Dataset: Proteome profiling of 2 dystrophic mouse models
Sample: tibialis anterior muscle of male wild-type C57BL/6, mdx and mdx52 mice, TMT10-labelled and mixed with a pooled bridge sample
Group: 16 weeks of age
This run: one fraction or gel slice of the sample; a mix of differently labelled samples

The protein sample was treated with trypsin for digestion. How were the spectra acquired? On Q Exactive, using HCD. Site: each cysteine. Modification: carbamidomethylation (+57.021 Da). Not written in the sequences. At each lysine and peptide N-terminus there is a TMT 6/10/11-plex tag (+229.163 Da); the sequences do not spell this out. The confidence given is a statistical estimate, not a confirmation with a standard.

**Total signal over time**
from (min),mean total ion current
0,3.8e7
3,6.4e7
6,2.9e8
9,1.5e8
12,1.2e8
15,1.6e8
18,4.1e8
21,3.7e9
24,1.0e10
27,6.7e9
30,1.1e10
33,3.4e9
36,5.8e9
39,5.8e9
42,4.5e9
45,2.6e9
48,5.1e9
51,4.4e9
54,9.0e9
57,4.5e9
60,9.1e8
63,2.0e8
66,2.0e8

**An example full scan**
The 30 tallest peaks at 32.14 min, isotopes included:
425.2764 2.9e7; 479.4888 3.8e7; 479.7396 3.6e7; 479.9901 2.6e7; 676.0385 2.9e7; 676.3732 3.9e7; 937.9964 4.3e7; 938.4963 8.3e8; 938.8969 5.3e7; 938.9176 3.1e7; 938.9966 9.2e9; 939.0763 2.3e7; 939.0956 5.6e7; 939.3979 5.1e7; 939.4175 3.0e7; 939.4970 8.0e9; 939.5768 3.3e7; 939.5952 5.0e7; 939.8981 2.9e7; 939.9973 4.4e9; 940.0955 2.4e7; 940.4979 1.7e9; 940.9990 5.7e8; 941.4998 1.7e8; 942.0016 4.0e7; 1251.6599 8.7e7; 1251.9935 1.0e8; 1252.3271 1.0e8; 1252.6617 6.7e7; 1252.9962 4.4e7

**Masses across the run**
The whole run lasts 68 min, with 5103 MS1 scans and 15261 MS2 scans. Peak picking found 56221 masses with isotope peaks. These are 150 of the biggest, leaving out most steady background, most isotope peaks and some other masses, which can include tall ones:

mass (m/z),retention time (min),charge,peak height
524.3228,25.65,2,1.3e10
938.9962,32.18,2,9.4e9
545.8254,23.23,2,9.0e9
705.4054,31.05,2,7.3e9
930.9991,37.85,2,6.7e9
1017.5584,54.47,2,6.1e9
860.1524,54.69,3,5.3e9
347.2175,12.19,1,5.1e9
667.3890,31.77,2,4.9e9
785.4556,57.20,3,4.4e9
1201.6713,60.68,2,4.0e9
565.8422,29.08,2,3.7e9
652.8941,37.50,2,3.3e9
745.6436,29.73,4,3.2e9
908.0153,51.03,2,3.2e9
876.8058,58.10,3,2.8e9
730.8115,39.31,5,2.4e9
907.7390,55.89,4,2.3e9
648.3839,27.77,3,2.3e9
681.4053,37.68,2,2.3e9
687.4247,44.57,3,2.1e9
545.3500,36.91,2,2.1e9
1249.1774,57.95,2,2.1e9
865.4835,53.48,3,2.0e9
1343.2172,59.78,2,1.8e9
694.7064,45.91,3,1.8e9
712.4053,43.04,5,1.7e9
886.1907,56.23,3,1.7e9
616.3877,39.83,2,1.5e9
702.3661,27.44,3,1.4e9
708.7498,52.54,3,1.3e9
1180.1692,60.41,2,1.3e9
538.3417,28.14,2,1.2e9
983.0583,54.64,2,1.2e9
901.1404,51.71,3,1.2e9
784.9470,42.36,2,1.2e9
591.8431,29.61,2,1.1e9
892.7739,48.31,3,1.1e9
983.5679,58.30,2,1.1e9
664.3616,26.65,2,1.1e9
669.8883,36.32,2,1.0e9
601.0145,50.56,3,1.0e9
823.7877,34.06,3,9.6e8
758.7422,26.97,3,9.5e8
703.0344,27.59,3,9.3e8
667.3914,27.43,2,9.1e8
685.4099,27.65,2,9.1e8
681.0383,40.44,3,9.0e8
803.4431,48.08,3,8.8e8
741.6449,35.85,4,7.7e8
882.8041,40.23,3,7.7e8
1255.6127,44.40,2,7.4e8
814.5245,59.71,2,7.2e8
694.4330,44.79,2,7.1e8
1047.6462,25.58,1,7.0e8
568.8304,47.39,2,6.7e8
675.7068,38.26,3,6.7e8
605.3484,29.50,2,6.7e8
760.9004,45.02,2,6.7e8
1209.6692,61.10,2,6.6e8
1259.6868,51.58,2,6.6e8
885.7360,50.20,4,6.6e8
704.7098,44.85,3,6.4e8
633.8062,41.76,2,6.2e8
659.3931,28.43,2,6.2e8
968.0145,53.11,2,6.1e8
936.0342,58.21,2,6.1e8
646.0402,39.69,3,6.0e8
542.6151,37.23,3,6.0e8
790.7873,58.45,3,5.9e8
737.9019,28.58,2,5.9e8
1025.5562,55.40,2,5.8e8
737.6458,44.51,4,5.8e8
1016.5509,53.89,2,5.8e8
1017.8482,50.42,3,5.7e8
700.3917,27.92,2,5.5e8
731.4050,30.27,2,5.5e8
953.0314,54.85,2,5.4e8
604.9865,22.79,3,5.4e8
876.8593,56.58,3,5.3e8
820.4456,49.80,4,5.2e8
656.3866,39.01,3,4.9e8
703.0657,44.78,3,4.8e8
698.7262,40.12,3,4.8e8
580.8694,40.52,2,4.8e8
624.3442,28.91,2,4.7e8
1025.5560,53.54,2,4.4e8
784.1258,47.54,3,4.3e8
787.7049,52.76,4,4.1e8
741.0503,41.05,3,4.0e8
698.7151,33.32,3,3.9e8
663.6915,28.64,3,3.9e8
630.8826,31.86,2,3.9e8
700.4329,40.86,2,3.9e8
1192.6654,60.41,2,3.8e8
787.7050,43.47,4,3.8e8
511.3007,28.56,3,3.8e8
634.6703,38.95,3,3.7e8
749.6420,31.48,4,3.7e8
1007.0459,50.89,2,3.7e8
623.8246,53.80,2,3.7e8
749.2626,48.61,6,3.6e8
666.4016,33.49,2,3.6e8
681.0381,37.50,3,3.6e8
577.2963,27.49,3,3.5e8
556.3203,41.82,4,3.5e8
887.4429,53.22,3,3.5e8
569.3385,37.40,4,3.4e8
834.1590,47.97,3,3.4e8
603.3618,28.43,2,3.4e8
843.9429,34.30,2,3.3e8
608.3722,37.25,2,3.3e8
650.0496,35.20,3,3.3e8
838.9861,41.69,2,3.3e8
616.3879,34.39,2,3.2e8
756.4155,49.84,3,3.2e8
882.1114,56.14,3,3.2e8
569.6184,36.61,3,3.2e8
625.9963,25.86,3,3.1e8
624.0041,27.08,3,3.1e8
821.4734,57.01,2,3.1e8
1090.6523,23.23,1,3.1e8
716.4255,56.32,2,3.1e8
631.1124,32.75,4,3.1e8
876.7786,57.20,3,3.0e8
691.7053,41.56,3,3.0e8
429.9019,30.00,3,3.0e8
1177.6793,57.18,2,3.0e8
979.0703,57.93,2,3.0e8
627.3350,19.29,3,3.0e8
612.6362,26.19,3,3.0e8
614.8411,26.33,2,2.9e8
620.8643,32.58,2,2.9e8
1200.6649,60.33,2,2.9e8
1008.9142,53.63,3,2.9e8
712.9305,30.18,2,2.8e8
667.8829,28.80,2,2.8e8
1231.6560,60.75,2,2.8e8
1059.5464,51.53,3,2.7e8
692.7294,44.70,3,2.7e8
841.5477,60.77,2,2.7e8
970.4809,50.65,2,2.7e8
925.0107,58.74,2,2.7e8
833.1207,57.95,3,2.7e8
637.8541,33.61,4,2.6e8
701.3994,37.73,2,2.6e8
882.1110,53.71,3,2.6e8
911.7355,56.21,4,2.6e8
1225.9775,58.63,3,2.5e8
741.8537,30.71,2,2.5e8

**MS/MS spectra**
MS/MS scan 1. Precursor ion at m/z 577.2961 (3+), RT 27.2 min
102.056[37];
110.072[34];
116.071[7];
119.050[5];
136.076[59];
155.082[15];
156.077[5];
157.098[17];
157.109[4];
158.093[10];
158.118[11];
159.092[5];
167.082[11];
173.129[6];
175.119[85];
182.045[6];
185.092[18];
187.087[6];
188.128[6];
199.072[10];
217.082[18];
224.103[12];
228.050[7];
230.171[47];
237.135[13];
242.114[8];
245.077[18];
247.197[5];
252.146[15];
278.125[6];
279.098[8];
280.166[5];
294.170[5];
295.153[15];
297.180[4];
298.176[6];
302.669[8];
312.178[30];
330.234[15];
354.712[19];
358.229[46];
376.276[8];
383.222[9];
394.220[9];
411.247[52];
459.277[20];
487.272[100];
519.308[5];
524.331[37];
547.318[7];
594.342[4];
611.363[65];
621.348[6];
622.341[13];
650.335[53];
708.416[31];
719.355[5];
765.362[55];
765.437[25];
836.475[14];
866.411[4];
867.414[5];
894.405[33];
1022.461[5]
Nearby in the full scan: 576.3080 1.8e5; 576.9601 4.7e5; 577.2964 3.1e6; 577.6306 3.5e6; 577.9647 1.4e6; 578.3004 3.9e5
Annotation:
imm(E)	102.056
imm(H)	110.072
imm(Y)	136.076
internal-GP	155.082
internal-PS-28	157.098
y1-18	157.109
y1-17	158.093
internal-PS-18	167.082
y1	175.119
internal-PS	185.092
internal-DE-28	217.082
internal-GPS-18	224.103
intact tag	230.171
internal-VH	237.135
internal-GPS	242.114
internal-DE	245.077
internal-YD	279.098
internal-PSI-18	280.166
y2-18	294.170
y2-17	295.153
y5-18^2+	297.180
internal-PSI	298.176
y2	312.178
a1	330.234
y6^2+	354.712
b1	358.229
y7^2+	383.222
y3-17	394.220
y3	411.247
a2	459.277
b2	487.272
y4	524.331
y5-17	594.342
y5	611.363
a3	622.341
b3	650.335
y6	708.416
b4	765.362
y7	765.437
y8	836.475
a5	866.411
a5 isotope	867.414
b5	894.405
b7	1022.461
Candidate: QEYDEAGPSIVHR, probability 99%
Source protein: Actin, alpha skeletal muscle (Acta1, P68134) (or a close relative)

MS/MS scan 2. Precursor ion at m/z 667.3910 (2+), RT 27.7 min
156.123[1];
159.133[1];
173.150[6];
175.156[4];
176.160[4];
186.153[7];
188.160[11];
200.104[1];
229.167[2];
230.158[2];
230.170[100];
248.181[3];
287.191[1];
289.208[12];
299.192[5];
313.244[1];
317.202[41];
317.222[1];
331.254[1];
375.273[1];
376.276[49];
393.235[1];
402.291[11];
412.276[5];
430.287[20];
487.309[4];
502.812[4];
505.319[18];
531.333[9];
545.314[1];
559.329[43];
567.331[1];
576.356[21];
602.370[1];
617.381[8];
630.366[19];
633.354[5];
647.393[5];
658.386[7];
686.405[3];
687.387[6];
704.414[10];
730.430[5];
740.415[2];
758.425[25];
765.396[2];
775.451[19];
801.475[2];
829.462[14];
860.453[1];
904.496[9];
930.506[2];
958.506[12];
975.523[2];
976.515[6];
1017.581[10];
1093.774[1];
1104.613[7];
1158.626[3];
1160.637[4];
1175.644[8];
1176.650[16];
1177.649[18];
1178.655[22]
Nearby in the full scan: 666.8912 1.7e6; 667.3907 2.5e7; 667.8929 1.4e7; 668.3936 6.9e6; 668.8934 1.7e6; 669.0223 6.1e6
Annotation:
internal-AQ	200.104
intact tag	230.170
a1	289.208
b1	317.202
y1	376.276
a2	402.291
b2-18	412.276
b2	430.287
y2-18	487.309
y2	505.319
a3	531.333
b3	559.329
y3	576.356
a4	602.370
b4	630.366
prec-18^2+	658.386
y4-18	686.405
y4-17	687.387
y4	704.414
a5	730.430
b5-18	740.415
b5	758.425
y5	775.451
b6	829.462
y6	904.496
a7	930.506
b7	958.506
y7	1017.581
Candidate: SLEAQAEK, probability 99%
Source protein: Tropomyosin alpha-1 chain (Tpm1, P58771) (or a close relative)

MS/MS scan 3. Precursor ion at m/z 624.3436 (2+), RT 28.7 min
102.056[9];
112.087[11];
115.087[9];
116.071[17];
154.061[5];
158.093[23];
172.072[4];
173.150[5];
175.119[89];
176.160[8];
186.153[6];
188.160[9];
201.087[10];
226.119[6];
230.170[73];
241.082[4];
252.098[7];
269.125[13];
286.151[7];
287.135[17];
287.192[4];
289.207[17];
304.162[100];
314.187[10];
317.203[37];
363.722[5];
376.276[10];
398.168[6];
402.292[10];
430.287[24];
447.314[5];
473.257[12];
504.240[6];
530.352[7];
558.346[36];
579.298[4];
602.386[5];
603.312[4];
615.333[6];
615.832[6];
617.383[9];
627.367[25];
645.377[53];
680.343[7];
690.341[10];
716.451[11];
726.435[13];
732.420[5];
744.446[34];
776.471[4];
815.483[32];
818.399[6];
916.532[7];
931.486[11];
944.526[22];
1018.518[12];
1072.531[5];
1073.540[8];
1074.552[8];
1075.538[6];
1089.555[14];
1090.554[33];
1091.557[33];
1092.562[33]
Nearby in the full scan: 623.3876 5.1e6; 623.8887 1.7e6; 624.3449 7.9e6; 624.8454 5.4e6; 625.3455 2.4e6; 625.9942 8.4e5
Annotation:
imm(E)	102.056
imm(R-17)	112.087
y1-17	158.093
y1	175.119
internal-AE	201.087
intact tag	230.170
y2-18	286.151
y2-17	287.135
a1	289.207
y2	304.162
b1	317.203
a2	402.292
b2	430.287
y4	504.240
a3	530.352
b3	558.346
y5	603.312
prec-18^2+	615.333
prec-17^2+	615.832
a4	617.383
b4-18	627.367
b4	645.377
y6	690.341
a5	716.451
b5-18	726.435
b5	744.446
b6	815.483
y7	818.399
a7	916.532
y8	931.486
b7	944.526
Candidate: SLQSVAEER, probability 99%
Source protein: Large ribosomal subunit protein eL15 (Rpl15, Q9CZM2)

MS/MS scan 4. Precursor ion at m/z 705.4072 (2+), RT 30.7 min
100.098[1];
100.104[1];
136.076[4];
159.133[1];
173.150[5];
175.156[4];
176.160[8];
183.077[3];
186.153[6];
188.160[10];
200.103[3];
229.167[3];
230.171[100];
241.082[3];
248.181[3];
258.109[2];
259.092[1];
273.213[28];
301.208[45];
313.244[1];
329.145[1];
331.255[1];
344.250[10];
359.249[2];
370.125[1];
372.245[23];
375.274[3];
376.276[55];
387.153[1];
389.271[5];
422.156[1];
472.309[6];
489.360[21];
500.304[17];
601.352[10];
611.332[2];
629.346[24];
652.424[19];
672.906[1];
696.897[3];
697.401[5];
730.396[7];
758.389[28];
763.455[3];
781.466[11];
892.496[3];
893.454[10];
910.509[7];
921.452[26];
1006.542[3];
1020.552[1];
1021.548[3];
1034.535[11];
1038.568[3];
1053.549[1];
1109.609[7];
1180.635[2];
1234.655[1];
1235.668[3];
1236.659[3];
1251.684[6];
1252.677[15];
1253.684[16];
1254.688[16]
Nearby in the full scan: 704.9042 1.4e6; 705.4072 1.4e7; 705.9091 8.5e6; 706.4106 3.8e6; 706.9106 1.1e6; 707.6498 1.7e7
Annotation:
imm(Y)	136.076
internal-AQ	200.103
intact tag	230.171
internal-EE-18	241.082
internal-QE	258.109
internal-EE	259.092
a1	273.213
b1	301.208
internal-AQE	329.145
a2	344.250
y1-17	359.249
b2	372.245
y1	376.276
internal-QEE	387.153
internal-EEY	422.156
a3	472.309
y2	489.360
b3	500.304
a4	601.352
b4-18	611.332
b4	629.346
y3	652.424
prec-17^2+	696.897
a5	730.396
b5	758.389
y4-18	763.455
y4	781.466
y5-18	892.496
a6	893.454
y5	910.509
b6	921.452
a7	1006.542
y6-18	1020.552
y6-17	1021.548
b7	1034.535
y6	1038.568
y7	1109.609
Candidate: AAQEEYIK, probability 99%
Source protein: Fructose-bisphosphate aldolase A (Aldoa, P05064)

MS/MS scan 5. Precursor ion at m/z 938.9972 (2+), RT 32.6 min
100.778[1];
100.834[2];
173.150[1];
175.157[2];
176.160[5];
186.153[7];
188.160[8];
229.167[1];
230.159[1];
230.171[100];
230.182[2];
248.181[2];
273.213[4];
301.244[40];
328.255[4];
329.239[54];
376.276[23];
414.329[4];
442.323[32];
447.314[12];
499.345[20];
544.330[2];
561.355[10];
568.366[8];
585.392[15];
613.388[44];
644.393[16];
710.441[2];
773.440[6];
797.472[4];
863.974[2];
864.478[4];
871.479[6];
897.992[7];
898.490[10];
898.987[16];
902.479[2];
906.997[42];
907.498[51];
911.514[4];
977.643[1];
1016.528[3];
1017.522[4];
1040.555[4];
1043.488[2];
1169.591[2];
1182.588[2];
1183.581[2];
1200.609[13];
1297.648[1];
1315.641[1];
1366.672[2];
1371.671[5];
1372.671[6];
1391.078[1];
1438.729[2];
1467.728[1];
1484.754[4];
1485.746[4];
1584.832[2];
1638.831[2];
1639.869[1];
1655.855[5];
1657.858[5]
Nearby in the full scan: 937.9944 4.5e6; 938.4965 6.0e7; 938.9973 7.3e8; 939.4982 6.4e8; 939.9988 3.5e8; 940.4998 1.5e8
Annotation:
intact tag	230.171
a1	301.244
b1	329.239
y1	376.276
a2	414.329
b2	442.323
y2	447.314
b3	499.345
y3-17	544.330
y3	561.355
a4	585.392
b4	613.388
y4-64	644.393
b5	710.441
y5-64	773.440
b6	797.472
y6-64	902.479
prec-64^2+	906.997
prec-64^2+ isotope	907.498
b7	911.514
y7-64	1016.528
b8	1040.555
b9	1169.591
y9-64	1200.609
b11-64	1366.672
y11-64	1371.671
y11-64 isotope	1372.671
y12-64	1484.754
y12-64 isotope	1485.746
Candidate: VLGNPSNEEM(ox)NAK, probability 99%
Source protein: Myosin light chain 1/3, skeletal muscle isoform (Myl1, P05977)

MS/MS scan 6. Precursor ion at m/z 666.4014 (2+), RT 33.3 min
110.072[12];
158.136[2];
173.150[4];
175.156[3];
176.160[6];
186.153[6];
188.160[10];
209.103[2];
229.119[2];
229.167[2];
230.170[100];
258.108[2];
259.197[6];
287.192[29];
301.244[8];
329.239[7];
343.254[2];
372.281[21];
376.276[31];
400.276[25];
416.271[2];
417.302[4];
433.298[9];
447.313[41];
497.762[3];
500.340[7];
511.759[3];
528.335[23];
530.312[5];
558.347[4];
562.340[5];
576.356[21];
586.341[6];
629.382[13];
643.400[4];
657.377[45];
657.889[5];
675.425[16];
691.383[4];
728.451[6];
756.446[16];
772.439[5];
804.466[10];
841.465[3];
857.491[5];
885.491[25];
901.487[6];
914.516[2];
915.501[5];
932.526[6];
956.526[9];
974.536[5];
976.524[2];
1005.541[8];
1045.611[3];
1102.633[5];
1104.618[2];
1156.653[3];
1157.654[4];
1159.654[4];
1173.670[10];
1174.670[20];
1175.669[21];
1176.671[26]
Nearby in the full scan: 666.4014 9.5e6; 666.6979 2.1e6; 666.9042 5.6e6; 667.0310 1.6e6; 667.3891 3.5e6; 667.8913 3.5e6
Annotation:
internal-EV	229.119
intact tag	230.170
internal-QE	258.108
a1	259.197
b1	287.192
a2	372.281
y1	376.276
b2	400.276
y2	447.313
a3	500.340
b3	528.335
y3-18	558.347
y3	576.356
a4	629.382
b4	657.377
prec-17^2+	657.889
y4	675.425
a5	728.451
b5	756.446
y5	804.466
a6	857.491
b6	885.491
y6-18	914.516
y6-17	915.501
y6	932.526
b7	956.526
y7	1045.611
Candidate: GLQEVEAK, probability 99%
Source protein: Obscurin (Obscn, A2AAJ9)
Probable second peptide in the scan: VSNLEEGK [z=2] - b2 416.271, y2 433.298, b3 530.312, y3 562.340, b4 643.400, y4 691.383, b5 772.439, b6 901.487, y7 1005.541

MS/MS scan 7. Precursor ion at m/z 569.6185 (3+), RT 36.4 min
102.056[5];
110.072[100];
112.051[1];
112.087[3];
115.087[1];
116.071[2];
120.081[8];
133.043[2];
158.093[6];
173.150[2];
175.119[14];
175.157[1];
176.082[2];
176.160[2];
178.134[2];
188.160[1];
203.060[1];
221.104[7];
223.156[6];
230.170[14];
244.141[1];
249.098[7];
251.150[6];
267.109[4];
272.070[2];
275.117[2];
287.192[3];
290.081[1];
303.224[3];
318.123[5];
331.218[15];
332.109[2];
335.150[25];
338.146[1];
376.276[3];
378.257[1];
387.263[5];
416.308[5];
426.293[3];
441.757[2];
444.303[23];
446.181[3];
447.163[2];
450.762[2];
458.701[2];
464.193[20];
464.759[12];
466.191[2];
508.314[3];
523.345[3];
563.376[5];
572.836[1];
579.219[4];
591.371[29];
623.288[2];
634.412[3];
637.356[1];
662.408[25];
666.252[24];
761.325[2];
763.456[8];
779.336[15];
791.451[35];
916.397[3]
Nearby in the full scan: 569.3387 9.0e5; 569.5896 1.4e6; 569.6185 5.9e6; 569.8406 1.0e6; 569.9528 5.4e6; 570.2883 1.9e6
Annotation:
imm(E)	102.056
imm(H)	110.072
imm(R-17)	112.087
imm(F)	120.081
imm(C(cam))	133.043
y1-17	158.093
y1	175.119
internal-HL-28	223.156
intact tag	230.170
internal-EH-18	249.098
internal-HL	251.150
internal-EH	267.109
internal-EC-18	272.070
internal-EC	290.081
a1	303.224
y2-17	318.123
b1	331.218
internal-SDE	332.109
y2	335.150
internal-AEH	338.146
a2	416.308
b2-18	426.293
b2	444.303
y3-18	446.181
y3-17	447.163
y7^2+	458.701
y3	464.193
b6^2+	464.759
a3	563.376
y4	579.219
b3	591.371
a4	634.412
b4	662.408
y5	666.252
y6-18	761.325
a5	763.456
y6	779.336
b5	791.451
y7	916.397
Candidate: TIFAEHLSDECR, probability 99%
Source protein: Large ribosomal subunit protein uL3-like (Rpl3l, E9PWZ3)

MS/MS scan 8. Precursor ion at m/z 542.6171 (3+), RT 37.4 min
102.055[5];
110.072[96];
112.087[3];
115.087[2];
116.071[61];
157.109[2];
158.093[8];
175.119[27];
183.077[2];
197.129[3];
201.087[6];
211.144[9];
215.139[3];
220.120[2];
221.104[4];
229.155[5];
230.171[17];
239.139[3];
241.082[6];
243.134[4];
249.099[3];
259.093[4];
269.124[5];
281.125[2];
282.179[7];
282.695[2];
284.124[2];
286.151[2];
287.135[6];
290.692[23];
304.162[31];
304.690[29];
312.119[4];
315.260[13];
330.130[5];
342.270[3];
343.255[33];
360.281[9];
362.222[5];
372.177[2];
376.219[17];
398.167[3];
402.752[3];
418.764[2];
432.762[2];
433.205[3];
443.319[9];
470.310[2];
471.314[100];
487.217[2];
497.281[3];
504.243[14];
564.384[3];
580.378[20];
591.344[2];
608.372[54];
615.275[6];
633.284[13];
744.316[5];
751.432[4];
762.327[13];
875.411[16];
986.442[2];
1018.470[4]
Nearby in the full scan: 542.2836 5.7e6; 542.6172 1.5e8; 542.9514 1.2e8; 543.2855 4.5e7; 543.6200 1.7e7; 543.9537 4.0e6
Annotation:
imm(E)	102.055
imm(H)	110.072
imm(R-17)	112.087
y1-18	157.109
y1-17	158.093
y1	175.119
internal-EA-18	183.077
internal-EA	201.087
internal-LE-28	215.139
intact tag	230.171
internal-EE-18	241.082
internal-LE	243.134
internal-EE	259.093
internal-HE(me)	281.125
y2-18	286.151
y2-17	287.135
y2	304.162
b3^2+	304.690
internal-EEA-18	312.119
a1	315.260
internal-EEA	330.130
b1	343.255
internal-LEE	372.177
b4^2+	376.219
b5^2+	432.762
y3	433.205
a2	443.319
b2	471.314
y4-17	487.217
b6^2+	497.281
y4	504.243
a3	580.378
b3-17	591.344
b3	608.372
y5-18	615.275
y5	633.284
y6-18	744.316
b4	751.432
y6	762.327
y7	875.411
y8	1018.470
Candidate: IQHE(me)LEEAEER, probability 45%; LQHE(me)LEEAEER, probability 45%
Source protein: Myosin-4 (Myh4, Q5SX39) (or a close relative)

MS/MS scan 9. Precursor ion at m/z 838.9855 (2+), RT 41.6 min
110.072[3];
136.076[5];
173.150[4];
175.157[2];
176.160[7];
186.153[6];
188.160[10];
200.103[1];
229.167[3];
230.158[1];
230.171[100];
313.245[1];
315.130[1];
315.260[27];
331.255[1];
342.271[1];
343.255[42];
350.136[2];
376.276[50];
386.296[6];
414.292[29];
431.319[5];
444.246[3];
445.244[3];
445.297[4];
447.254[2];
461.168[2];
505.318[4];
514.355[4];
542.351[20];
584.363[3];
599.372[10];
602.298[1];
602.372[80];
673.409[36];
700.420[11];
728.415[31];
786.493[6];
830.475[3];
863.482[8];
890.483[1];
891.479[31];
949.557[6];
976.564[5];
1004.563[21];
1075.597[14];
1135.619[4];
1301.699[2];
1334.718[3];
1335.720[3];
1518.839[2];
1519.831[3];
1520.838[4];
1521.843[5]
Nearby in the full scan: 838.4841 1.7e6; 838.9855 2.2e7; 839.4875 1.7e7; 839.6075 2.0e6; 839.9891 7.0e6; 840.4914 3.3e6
Annotation:
imm(Y)	136.076
internal-AQ	200.103
intact tag	230.171
internal-QGE	315.130
a1	315.260
b1	343.255
internal-GEY	350.136
y1	376.276
a2	386.296
b2	414.292
internal-YIAP	445.244
y2	505.318
a3	514.355
b3	542.351
y3-18	584.363
b4	599.372
y3	602.372
y4	673.409
a5	700.420
b5	728.415
y5	786.493
prec-17^2+	830.475
a6	863.482
b6	891.479
y6	949.557
a7	976.564
b7	1004.563
b8	1075.597
y8	1135.619
b10	1301.699
y10	1334.718
y10 isotope	1335.720
Candidate: LAQGEYIAPEK, probability 99%
Source protein: Long-chain-fatty-acid--CoA ligase 1 (Acsl1, P41216) (or a close relative)

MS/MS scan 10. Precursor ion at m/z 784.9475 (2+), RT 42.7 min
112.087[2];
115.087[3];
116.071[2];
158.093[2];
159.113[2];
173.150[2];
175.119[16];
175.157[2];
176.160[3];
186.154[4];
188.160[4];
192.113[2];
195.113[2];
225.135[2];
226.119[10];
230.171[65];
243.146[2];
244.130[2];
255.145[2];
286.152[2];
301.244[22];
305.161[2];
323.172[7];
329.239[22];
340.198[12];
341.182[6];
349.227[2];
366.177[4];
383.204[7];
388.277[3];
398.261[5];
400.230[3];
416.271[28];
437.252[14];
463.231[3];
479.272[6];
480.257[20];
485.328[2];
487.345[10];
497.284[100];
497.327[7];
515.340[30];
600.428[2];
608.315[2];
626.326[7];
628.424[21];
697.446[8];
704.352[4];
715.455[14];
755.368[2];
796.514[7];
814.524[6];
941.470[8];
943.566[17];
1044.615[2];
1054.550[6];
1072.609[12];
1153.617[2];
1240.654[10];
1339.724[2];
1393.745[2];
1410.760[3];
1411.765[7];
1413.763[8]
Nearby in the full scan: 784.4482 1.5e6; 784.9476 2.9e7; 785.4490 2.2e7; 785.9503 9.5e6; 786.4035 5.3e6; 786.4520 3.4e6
Annotation:
imm(R-17)	112.087
y1-17	158.093
y1	175.119
internal-PP	195.113
internal-PQ	226.119
intact tag	230.171
y2-17	286.152
a1	301.244
internal-PPQ	323.172
b1	329.239
y3-17	383.204
a2	388.277
b2-18	398.261
y3	400.230
b2	416.271
y4-18	479.272
y4-17	480.257
a3	487.345
y4	497.284
b3-18	497.327
b3	515.340
a4	600.428
y5-18	608.315
y5	626.326
b4	628.424
b5-18	697.446
b5	715.455
y6	755.368
b6-18	796.514
b6	814.524
y8	941.470
b7	943.566
a8	1044.615
y9	1054.550
b8	1072.609
y10	1153.617
y11	1240.654
Candidate: VSVISVEEPPQR, probability 99%
Source protein: Electron transfer flavoprotein subunit beta (Etfb, Q9DCW4)

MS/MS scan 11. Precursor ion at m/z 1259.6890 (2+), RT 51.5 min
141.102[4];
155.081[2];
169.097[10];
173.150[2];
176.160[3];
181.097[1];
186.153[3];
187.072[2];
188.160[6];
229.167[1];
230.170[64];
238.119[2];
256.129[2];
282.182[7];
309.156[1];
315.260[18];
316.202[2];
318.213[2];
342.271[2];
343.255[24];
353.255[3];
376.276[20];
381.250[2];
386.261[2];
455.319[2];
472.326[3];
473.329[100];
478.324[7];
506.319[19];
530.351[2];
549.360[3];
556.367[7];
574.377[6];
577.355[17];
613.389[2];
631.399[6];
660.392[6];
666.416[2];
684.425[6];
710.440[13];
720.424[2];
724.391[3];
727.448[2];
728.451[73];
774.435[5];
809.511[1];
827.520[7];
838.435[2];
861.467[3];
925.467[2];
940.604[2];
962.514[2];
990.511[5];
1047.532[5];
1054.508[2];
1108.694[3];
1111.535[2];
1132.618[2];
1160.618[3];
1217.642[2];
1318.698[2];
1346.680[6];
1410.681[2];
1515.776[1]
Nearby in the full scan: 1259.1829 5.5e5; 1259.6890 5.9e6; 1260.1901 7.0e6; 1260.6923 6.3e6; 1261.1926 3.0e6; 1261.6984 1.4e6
Annotation:
internal-PA-28	141.102
internal-PG	155.081
internal-PA	169.097
internal-EG	187.072
intact tag	230.170
internal-PGT-18	238.119
internal-PGT	256.129
internal-PAL	282.182
a1	315.260
b1	343.255
y1	376.276
internal-PALV	381.250
y2-18	455.319
y2	473.329
a2	478.324
b2	506.319
a3	549.360
y3-18	556.367
y3	574.377
b3	577.355
y4-18	613.389
y4	631.399
b4-64	660.392
y5-18	710.440
b4	724.391
y5	728.451
b5-64	774.435
y6-18	809.511
y6	827.520
b5	838.435
b6-64	861.467
b6	925.467
y7	940.604
y17-18^2+	962.514
b7-64	990.511
b8-64	1047.532
b7	1054.508
y9	1108.694
b8	1111.535
b9-64	1160.618
b10-64	1217.642
b11-64	1346.680
b11	1410.681
Candidate: IYAM(ox)NSEGLGEPALVPGTPK, probability 99%
Source protein: Titin (Ttn, A2ASS6)

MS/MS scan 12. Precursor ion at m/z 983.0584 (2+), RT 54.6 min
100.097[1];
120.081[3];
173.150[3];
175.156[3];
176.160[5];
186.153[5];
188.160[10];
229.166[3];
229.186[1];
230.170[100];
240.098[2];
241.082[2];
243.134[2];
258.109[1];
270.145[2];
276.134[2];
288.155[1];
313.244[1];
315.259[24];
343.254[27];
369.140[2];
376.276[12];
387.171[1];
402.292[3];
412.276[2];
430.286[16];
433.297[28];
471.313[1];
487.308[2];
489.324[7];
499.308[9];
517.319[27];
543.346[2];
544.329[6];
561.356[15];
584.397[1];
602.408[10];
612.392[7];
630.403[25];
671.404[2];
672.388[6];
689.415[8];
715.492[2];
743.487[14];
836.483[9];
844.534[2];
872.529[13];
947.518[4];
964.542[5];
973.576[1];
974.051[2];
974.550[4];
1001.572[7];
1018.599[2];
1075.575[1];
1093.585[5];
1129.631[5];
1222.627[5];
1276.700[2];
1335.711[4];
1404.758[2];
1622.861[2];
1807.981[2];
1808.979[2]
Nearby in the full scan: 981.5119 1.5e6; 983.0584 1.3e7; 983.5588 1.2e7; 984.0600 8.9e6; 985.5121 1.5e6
Annotation:
imm(F)	120.081
intact tag	230.170
internal-EQ-18	240.098
internal-LE	243.134
internal-EQ	258.109
internal-SSL-18	270.145
internal-QF	276.134
internal-SSL	288.155
a1	315.259
b1	343.254
y1	376.276
a2	402.292
b2-18	412.276
b2	430.286
y2	433.297
a3	489.324
b3-18	499.308
b3	517.319
y3-18	543.346
y3-17	544.329
y3	561.356
a4	602.408
b4-18	612.392
b4	630.403
y4-18	671.404
y4-17	672.388
y4	689.415
a5	715.492
b5	743.487
y5	836.483
a6	844.534
b6	872.529
y6-17	947.518
y6	964.542
a7	973.576
prec-18^2+	974.051
prec-17^2+	974.550
b7	1001.572
y7-18	1075.575
y7	1093.585
b8	1129.631
y8	1222.627
b9	1276.700
y9	1335.711
b10	1404.758
y12	1622.861
Candidate: ISSLLEEQFQQGK, probability 99%
Source protein: Small ribosomal subunit protein eS8 (Rps8, P62242)

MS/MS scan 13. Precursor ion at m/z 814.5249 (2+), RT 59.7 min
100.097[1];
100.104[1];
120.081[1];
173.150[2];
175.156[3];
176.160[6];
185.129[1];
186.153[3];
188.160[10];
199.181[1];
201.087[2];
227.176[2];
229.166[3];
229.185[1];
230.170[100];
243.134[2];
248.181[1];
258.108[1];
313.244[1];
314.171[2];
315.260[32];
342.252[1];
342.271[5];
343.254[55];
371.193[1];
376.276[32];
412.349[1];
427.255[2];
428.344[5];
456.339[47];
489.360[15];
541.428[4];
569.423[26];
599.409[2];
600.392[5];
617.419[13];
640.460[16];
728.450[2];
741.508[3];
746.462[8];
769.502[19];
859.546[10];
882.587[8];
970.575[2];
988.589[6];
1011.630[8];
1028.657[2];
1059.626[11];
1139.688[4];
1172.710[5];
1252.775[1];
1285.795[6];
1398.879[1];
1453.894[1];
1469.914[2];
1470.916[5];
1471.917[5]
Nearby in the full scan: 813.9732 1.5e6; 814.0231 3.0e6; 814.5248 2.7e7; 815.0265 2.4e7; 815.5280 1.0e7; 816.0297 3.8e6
Annotation:
internal-LA	185.129
internal-LL-28	199.181
internal-AE	201.087
internal-LL	227.176
intact tag	230.170
internal-EL	243.134
internal-EQ	258.108
internal-LAE	314.171
a1	315.260
b1	343.254
internal-LEQ	371.193
y1	376.276
internal-LLAE	427.255
a2	428.344
b2	456.339
y2	489.360
a3	541.428
b3	569.423
y3-18	599.409
y3-17	600.392
y3	617.419
b4	640.460
y4-18	728.450
a5	741.508
y4	746.462
b5	769.502
y5	859.546
b6	882.587
y6-18	970.575
y6	988.589
b7	1011.630
y7	1059.626
b8	1139.688
y8	1172.710
b9	1252.775
y9	1285.795
Candidate: ILLAELEQLK, probability 99%
Source protein: Vimentin (Vim, P20152)

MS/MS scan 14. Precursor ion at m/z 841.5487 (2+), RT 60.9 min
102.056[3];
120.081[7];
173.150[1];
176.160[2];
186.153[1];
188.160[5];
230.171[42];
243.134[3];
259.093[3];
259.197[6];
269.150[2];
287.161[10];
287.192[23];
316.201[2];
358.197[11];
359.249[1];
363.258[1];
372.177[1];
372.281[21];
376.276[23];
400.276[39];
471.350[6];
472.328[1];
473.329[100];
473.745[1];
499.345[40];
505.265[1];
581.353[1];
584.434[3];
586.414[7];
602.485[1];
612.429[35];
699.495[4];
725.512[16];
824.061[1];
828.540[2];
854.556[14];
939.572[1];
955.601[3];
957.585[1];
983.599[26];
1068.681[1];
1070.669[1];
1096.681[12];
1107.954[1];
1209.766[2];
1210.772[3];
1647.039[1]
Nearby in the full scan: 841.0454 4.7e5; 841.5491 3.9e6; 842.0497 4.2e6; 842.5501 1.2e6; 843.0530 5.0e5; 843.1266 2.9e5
Annotation:
imm(E)	102.056
intact tag	230.171
internal-LE	243.134
internal-EE	259.093
a1	259.197
b1	287.192
y1-17	359.249
internal-LEE	372.177
a2	372.281
y1	376.276
b2	400.276
a3	471.350
y2	473.329
b3	499.345
a4	584.434
y3	586.414
b4	612.429
y4	699.495
b5	725.512
y5	828.540
b6	854.556
y6-18	939.572
a7	955.601
y6	957.585
b7	983.599
a8	1068.681
y7	1070.669
b8	1096.681
b9	1209.766
Candidate: GIVLLEELLPK, probability 99%
Source protein: Mitochondrial fission 1 protein (Fis1, Q9CQ92)

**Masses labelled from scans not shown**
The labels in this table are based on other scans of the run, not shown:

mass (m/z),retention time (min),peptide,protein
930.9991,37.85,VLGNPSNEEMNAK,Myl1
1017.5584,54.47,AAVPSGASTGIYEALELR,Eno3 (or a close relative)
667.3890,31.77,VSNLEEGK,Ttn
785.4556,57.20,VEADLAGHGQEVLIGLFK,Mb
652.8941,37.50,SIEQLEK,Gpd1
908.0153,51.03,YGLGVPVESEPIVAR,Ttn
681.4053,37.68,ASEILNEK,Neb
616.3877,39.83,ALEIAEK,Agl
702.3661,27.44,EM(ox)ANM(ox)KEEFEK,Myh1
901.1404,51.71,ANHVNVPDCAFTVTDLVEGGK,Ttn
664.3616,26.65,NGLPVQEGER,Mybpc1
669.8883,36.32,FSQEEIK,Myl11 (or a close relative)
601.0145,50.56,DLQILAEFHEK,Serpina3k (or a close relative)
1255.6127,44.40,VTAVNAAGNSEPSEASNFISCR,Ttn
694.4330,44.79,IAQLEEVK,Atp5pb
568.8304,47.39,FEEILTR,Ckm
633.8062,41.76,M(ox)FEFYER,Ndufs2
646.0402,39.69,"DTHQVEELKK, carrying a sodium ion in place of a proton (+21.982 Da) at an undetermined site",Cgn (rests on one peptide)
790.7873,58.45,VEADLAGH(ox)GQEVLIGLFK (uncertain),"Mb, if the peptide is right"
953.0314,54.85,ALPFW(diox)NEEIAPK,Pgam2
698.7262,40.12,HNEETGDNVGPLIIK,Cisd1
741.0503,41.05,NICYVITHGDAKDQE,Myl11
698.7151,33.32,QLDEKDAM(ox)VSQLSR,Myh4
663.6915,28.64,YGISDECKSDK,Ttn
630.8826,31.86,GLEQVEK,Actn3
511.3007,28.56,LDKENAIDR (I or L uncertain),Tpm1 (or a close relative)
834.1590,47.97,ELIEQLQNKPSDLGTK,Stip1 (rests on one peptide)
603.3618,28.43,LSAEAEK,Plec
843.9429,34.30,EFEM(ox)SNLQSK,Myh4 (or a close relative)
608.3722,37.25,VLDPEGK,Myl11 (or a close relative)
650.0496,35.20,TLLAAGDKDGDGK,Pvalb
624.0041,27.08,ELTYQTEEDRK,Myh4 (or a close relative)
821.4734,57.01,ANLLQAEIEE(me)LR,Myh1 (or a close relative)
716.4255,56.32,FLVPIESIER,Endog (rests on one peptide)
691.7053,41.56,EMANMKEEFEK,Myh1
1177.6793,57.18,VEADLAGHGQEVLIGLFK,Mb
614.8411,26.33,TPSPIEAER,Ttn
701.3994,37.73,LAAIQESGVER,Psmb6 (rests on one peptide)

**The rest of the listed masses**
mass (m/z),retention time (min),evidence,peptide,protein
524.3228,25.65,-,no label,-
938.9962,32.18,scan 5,VLGNPSNEEM(ox)NAK,Myl1
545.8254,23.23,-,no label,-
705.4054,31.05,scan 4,AAQEEYIK,Aldoa
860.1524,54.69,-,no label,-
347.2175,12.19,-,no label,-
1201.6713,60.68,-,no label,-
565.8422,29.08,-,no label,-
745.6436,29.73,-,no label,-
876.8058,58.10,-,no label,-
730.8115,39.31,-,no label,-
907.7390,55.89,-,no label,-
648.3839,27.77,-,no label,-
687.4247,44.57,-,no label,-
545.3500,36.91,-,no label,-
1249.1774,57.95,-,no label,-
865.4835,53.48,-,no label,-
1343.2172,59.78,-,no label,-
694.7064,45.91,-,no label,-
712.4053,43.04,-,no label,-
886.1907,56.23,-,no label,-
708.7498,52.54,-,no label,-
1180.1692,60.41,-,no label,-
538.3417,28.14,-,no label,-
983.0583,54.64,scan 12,ISSLLEEQFQQGK,Rps8
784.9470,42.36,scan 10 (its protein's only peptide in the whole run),VSVISVEEPPQR,Etfb (rests on one peptide)
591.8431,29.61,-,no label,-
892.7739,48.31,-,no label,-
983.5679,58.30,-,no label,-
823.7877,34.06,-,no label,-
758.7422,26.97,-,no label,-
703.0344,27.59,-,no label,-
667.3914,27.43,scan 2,SLEAQAEK,Tpm1 (or a close relative)
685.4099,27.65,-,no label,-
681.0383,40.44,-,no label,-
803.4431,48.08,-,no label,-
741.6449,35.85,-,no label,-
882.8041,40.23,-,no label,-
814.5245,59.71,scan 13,ILLAELEQLK,Vim
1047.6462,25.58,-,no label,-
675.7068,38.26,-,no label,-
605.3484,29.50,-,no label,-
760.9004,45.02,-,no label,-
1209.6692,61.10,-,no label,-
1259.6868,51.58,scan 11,IYAM(ox)NSEGLGEPALVPGTPK,Ttn
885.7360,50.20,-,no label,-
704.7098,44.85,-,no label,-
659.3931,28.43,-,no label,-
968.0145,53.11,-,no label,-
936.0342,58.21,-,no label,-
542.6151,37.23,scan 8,IQHE(me)LEEAEER (I or L uncertain),Myh4 (or a close relative)
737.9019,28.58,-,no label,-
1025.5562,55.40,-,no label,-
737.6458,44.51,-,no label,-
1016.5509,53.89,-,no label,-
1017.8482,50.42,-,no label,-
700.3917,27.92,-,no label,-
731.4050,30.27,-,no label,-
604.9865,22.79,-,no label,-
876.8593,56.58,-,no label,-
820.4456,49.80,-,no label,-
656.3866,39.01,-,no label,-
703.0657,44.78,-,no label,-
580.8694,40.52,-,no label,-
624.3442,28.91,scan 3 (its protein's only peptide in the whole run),SLQSVAEER,Rpl15 (rests on one peptide)
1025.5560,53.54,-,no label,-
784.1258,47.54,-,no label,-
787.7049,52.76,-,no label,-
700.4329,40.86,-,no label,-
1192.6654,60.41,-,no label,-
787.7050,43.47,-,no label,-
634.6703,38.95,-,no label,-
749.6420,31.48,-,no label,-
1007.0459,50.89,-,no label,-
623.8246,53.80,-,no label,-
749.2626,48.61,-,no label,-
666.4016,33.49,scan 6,GLQEVEAK,Obscn
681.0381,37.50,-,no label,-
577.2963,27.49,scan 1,QEYDEAGPSIVHR,Acta1 (or a close relative)
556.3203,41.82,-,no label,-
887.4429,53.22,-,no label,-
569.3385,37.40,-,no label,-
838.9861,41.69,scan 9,LAQGEYIAPEK,Acsl1 (or a close relative)
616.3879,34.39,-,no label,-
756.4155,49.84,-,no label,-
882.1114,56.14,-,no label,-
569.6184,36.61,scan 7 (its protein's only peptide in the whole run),TIFAEHLSDECR,Rpl3l (rests on one peptide)
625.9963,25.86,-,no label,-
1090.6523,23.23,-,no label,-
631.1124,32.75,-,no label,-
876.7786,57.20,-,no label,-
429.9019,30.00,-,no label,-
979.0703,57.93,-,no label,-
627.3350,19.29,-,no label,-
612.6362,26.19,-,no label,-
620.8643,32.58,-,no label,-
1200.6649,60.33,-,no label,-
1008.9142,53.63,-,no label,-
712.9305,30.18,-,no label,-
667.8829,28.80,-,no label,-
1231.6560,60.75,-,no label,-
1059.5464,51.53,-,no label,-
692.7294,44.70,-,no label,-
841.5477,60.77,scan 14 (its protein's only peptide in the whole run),GIVLLEELLPK,Fis1 (rests on one peptide)
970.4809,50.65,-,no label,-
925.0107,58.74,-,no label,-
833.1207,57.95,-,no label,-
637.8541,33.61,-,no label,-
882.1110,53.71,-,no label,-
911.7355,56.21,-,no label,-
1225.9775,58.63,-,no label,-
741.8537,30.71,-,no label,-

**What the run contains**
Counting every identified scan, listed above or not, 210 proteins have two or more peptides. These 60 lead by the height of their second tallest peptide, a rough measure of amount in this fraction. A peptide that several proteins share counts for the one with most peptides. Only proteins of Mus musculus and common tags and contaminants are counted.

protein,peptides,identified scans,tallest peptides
"Titin (Ttn, A2ASS6)",219,282,4.9e9 3.2e9 1.2e9
"Tropomyosin alpha-1 chain (Tpm1, P58771)",25,39,9.1e8 5.4e8 2.4e8
"Myosin regulatory light chain 11 (Myl11, P97457)",12,20,1.0e9 4.0e8 3.3e8
"Myosin-4 (Myh4, Q5SX39)",81,130,6.0e8 3.9e8 3.3e8
"Myosin-1 (Myh1, Q5SX40)",34,60,1.4e9 3.1e8 8.3e7
"Pyruvate kinase PKM (Pkm, P52480)",11,16,4.8e9 2.0e8 2.4e7
"Myosin light chain 1/3, skeletal muscle isoform (Myl1, P05977)",15,45,9.4e9 1.7e8 5.9e7
"Glycogen phosphorylase, muscle form (Pygm, Q9WUB3)",21,33,2.9e9 1.7e8 6.3e7
"Alpha-actinin-3 (Actn3, O88990)",23,32,3.9e8 1.7e8 1.4e8
"Plectin (Plec, Q9QXS1)",20,23,3.4e8 1.7e8 8.8e7
"Actin, alpha skeletal muscle (Acta1, P68134)",13,17,3.5e8 1.5e8 1.4e8
"Alpha-actinin-2 (Actn2, Q9JI91)",12,15,1.4e8 1.4e8 6.8e7
"Myoglobin (Mb, P04247)",5,13,5.9e8 1.1e8 7.5e6
"Nebulin (Neb, A0A571BF58)",60,72,2.3e9 1.0e8 8.5e7
"Sarcoplasmic/endoplasmic reticulum calcium ATPase 1 (Atp2a1, Q8R429)",27,38,1.6e8 1.0e8 9.4e7
"Parvalbumin alpha (Pvalb, P32848)",5,9,3.3e8 9.7e7 4.2e6
"Collagen alpha-1(III) chain (Col3a1, P08121)",6,8,1.3e8 8.4e7 1.3e7
"Creatine kinase M-type (Ckm, P07310)",14,18,6.7e8 7.9e7 3.7e7
"Fructose-bisphosphate aldolase A (Aldoa, P05064)",9,15,7.3e9 7.9e7 3.2e7
"14-3-3 protein gamma (Ywhag, P61982)",3,5,1.1e8 7.4e7 2.5e7
"Tropomyosin beta chain (Tpm2, P58774)",15,18,9.8e7 7.2e7 6.9e7
"Beta-enolase (Eno3, P21550)",11,23,6.1e9 6.8e7 4.8e7
"Complex I assembly factor ACAD9, mitochondrial (Acad9, Q8JZN5)",4,4,2.4e8 6.8e7 6.9e6
"Heat shock cognate 71 kDa protein (Hspa8, P63017)",6,7,1.1e8 5.9e7 7.2e6
"Apoptosis-inducing factor 1, mitochondrial (Aifm1, Q9Z0X1)",3,5,7.5e7 5.8e7 3.7e6
"Obscurin (Obscn, A2AAJ9)",13,16,3.6e8 5.6e7 1.5e7
"Dysferlin (Dysf, Q9ESD7)",2,3,8.1e7 5.5e7
"Collagen alpha-1(XII) chain (Col12a1, Q60847)",5,8,1.9e8 5.3e7 1.9e7
"Heat shock protein HSP 90-beta (Hsp90ab1, P11499)",5,11,1.3e8 5.1e7 9.7e6
"Myosin-binding protein C, slow-type (Mybpc1, Q6P6L5)",14,15,1.1e9 4.9e7 3.7e7
"Endoplasmic reticulum chaperone BiP (Hspa5, P20029)",3,3,5.9e7 4.8e7 3.3e7
"Aconitate hydratase, mitochondrial (Aco2, Q99KI0)",7,8,1.2e8 4.6e7 4.1e6
"L-lactate dehydrogenase A chain (Ldha, P06151)",4,4,4.6e7 4.3e7 1.1e7
"Triosephosphate isomerase (Tpi1, P17751)",4,6,1.8e8 4.1e7 2.3e7
"Troponin I, fast skeletal muscle (Tnni2, P13412)",3,9,6.4e7 3.6e7 2.2e7
"Long-chain-fatty-acid--CoA ligase 1 (Acsl1, P41216)",4,5,3.3e8 3.5e7 1.6e6
"Isocitrate dehydrogenase [NAD] subunit alpha, mitochondrial (Idh3a, Q9D6R2)",3,5,1.1e8 3.5e7 1.3e6
"NADH dehydrogenase [ubiquinone] iron-sulfur protein 2, mitochondrial (Ndufs2, Q91WD5)",3,5,6.2e8 3.3e7 5.4e6
"Serine (or cysteine) peptidase inhibitor, clade A, member 3K (Serpina3k, A0A0R4J0I1)",2,4,1.0e9 3.0e7
"ATP synthase F(1) complex subunit alpha, mitochondrial (Atp5f1a, Q03265)",11,14,4.1e7 2.9e7 1.1e7
"Myosin-binding protein C, fast-type (Mybpc2, Q5XKE0)",16,23,6.6e7 2.7e7 2.6e7
"Myozenin-2 (Myoz2, Q9JJW5)",2,2,4.9e7 2.7e7
"Adenylate kinase isoenzyme 1 (Ak1, Q9R0Y5)",5,5,1.7e8 2.6e7 2.3e6
"Kinectin (Ktn1, Q61595)",4,5,8.8e7 2.6e7 7.6e6
"Albumin (Alb, P07724)",6,7,4.1e7 2.5e7 1.4e7
"Glyceraldehyde-3-phosphate dehydrogenase (Gapdh, P16858)",4,7,3.9e7 2.5e7 2.8e6
"Phosphoglycerate kinase 1 (Pgk1, P09411)",5,6,2.7e7 2.5e7 2.1e7
"Vimentin (Vim, P20152)",3,3,7.2e8 2.4e7 3.0e6
"Troponin C, skeletal muscle (Tnnc2, P20801)",8,12,1.1e8 2.3e7 1.8e7
"Malate dehydrogenase, mitochondrial (Mdh2, P08249)",5,7,2.7e7 2.3e7 1.7e7
"Filamin-C (Flnc, Q8VHX6)",9,9,7.0e7 2.2e7 1.5e7
"Keratin, type II cytoskeletal 1 (KRT1, P04264, Homo sapiens), a common contaminant",10,12,2.4e7 2.1e7 7.7e6
"Myomesin-1 (Myom1, Q62234)",11,11,5.3e7 2.1e7 1.2e7
"Transport and Golgi organization protein 1 homolog (Mia3, Q8BI84)",4,4,2.9e7 2.1e7 7.1e6
"Calpain small subunit 1 (Capns1, O88456)",3,4,8.0e7 2.1e7 8.2e5
"Myomesin 2 (Myom2, Q14BI5)",14,17,2.5e7 1.8e7 1.5e7
"Calsequestrin-1 (Casq1, O09165)",7,8,9.4e7 1.8e7 1.3e7
"Troponin T, fast skeletal muscle (Tnnt3, Q9QZ47)",10,13,5.4e7 1.7e7 1.4e7
"Isoform 2 of Sarcalumenin (Srl, Q7TQ48-1) (or a close relative)",8,9,2.2e7 1.7e7 1.0e7
"Desmin (Des, P31001)",8,8,5.4e7 1.7e7 7.9e6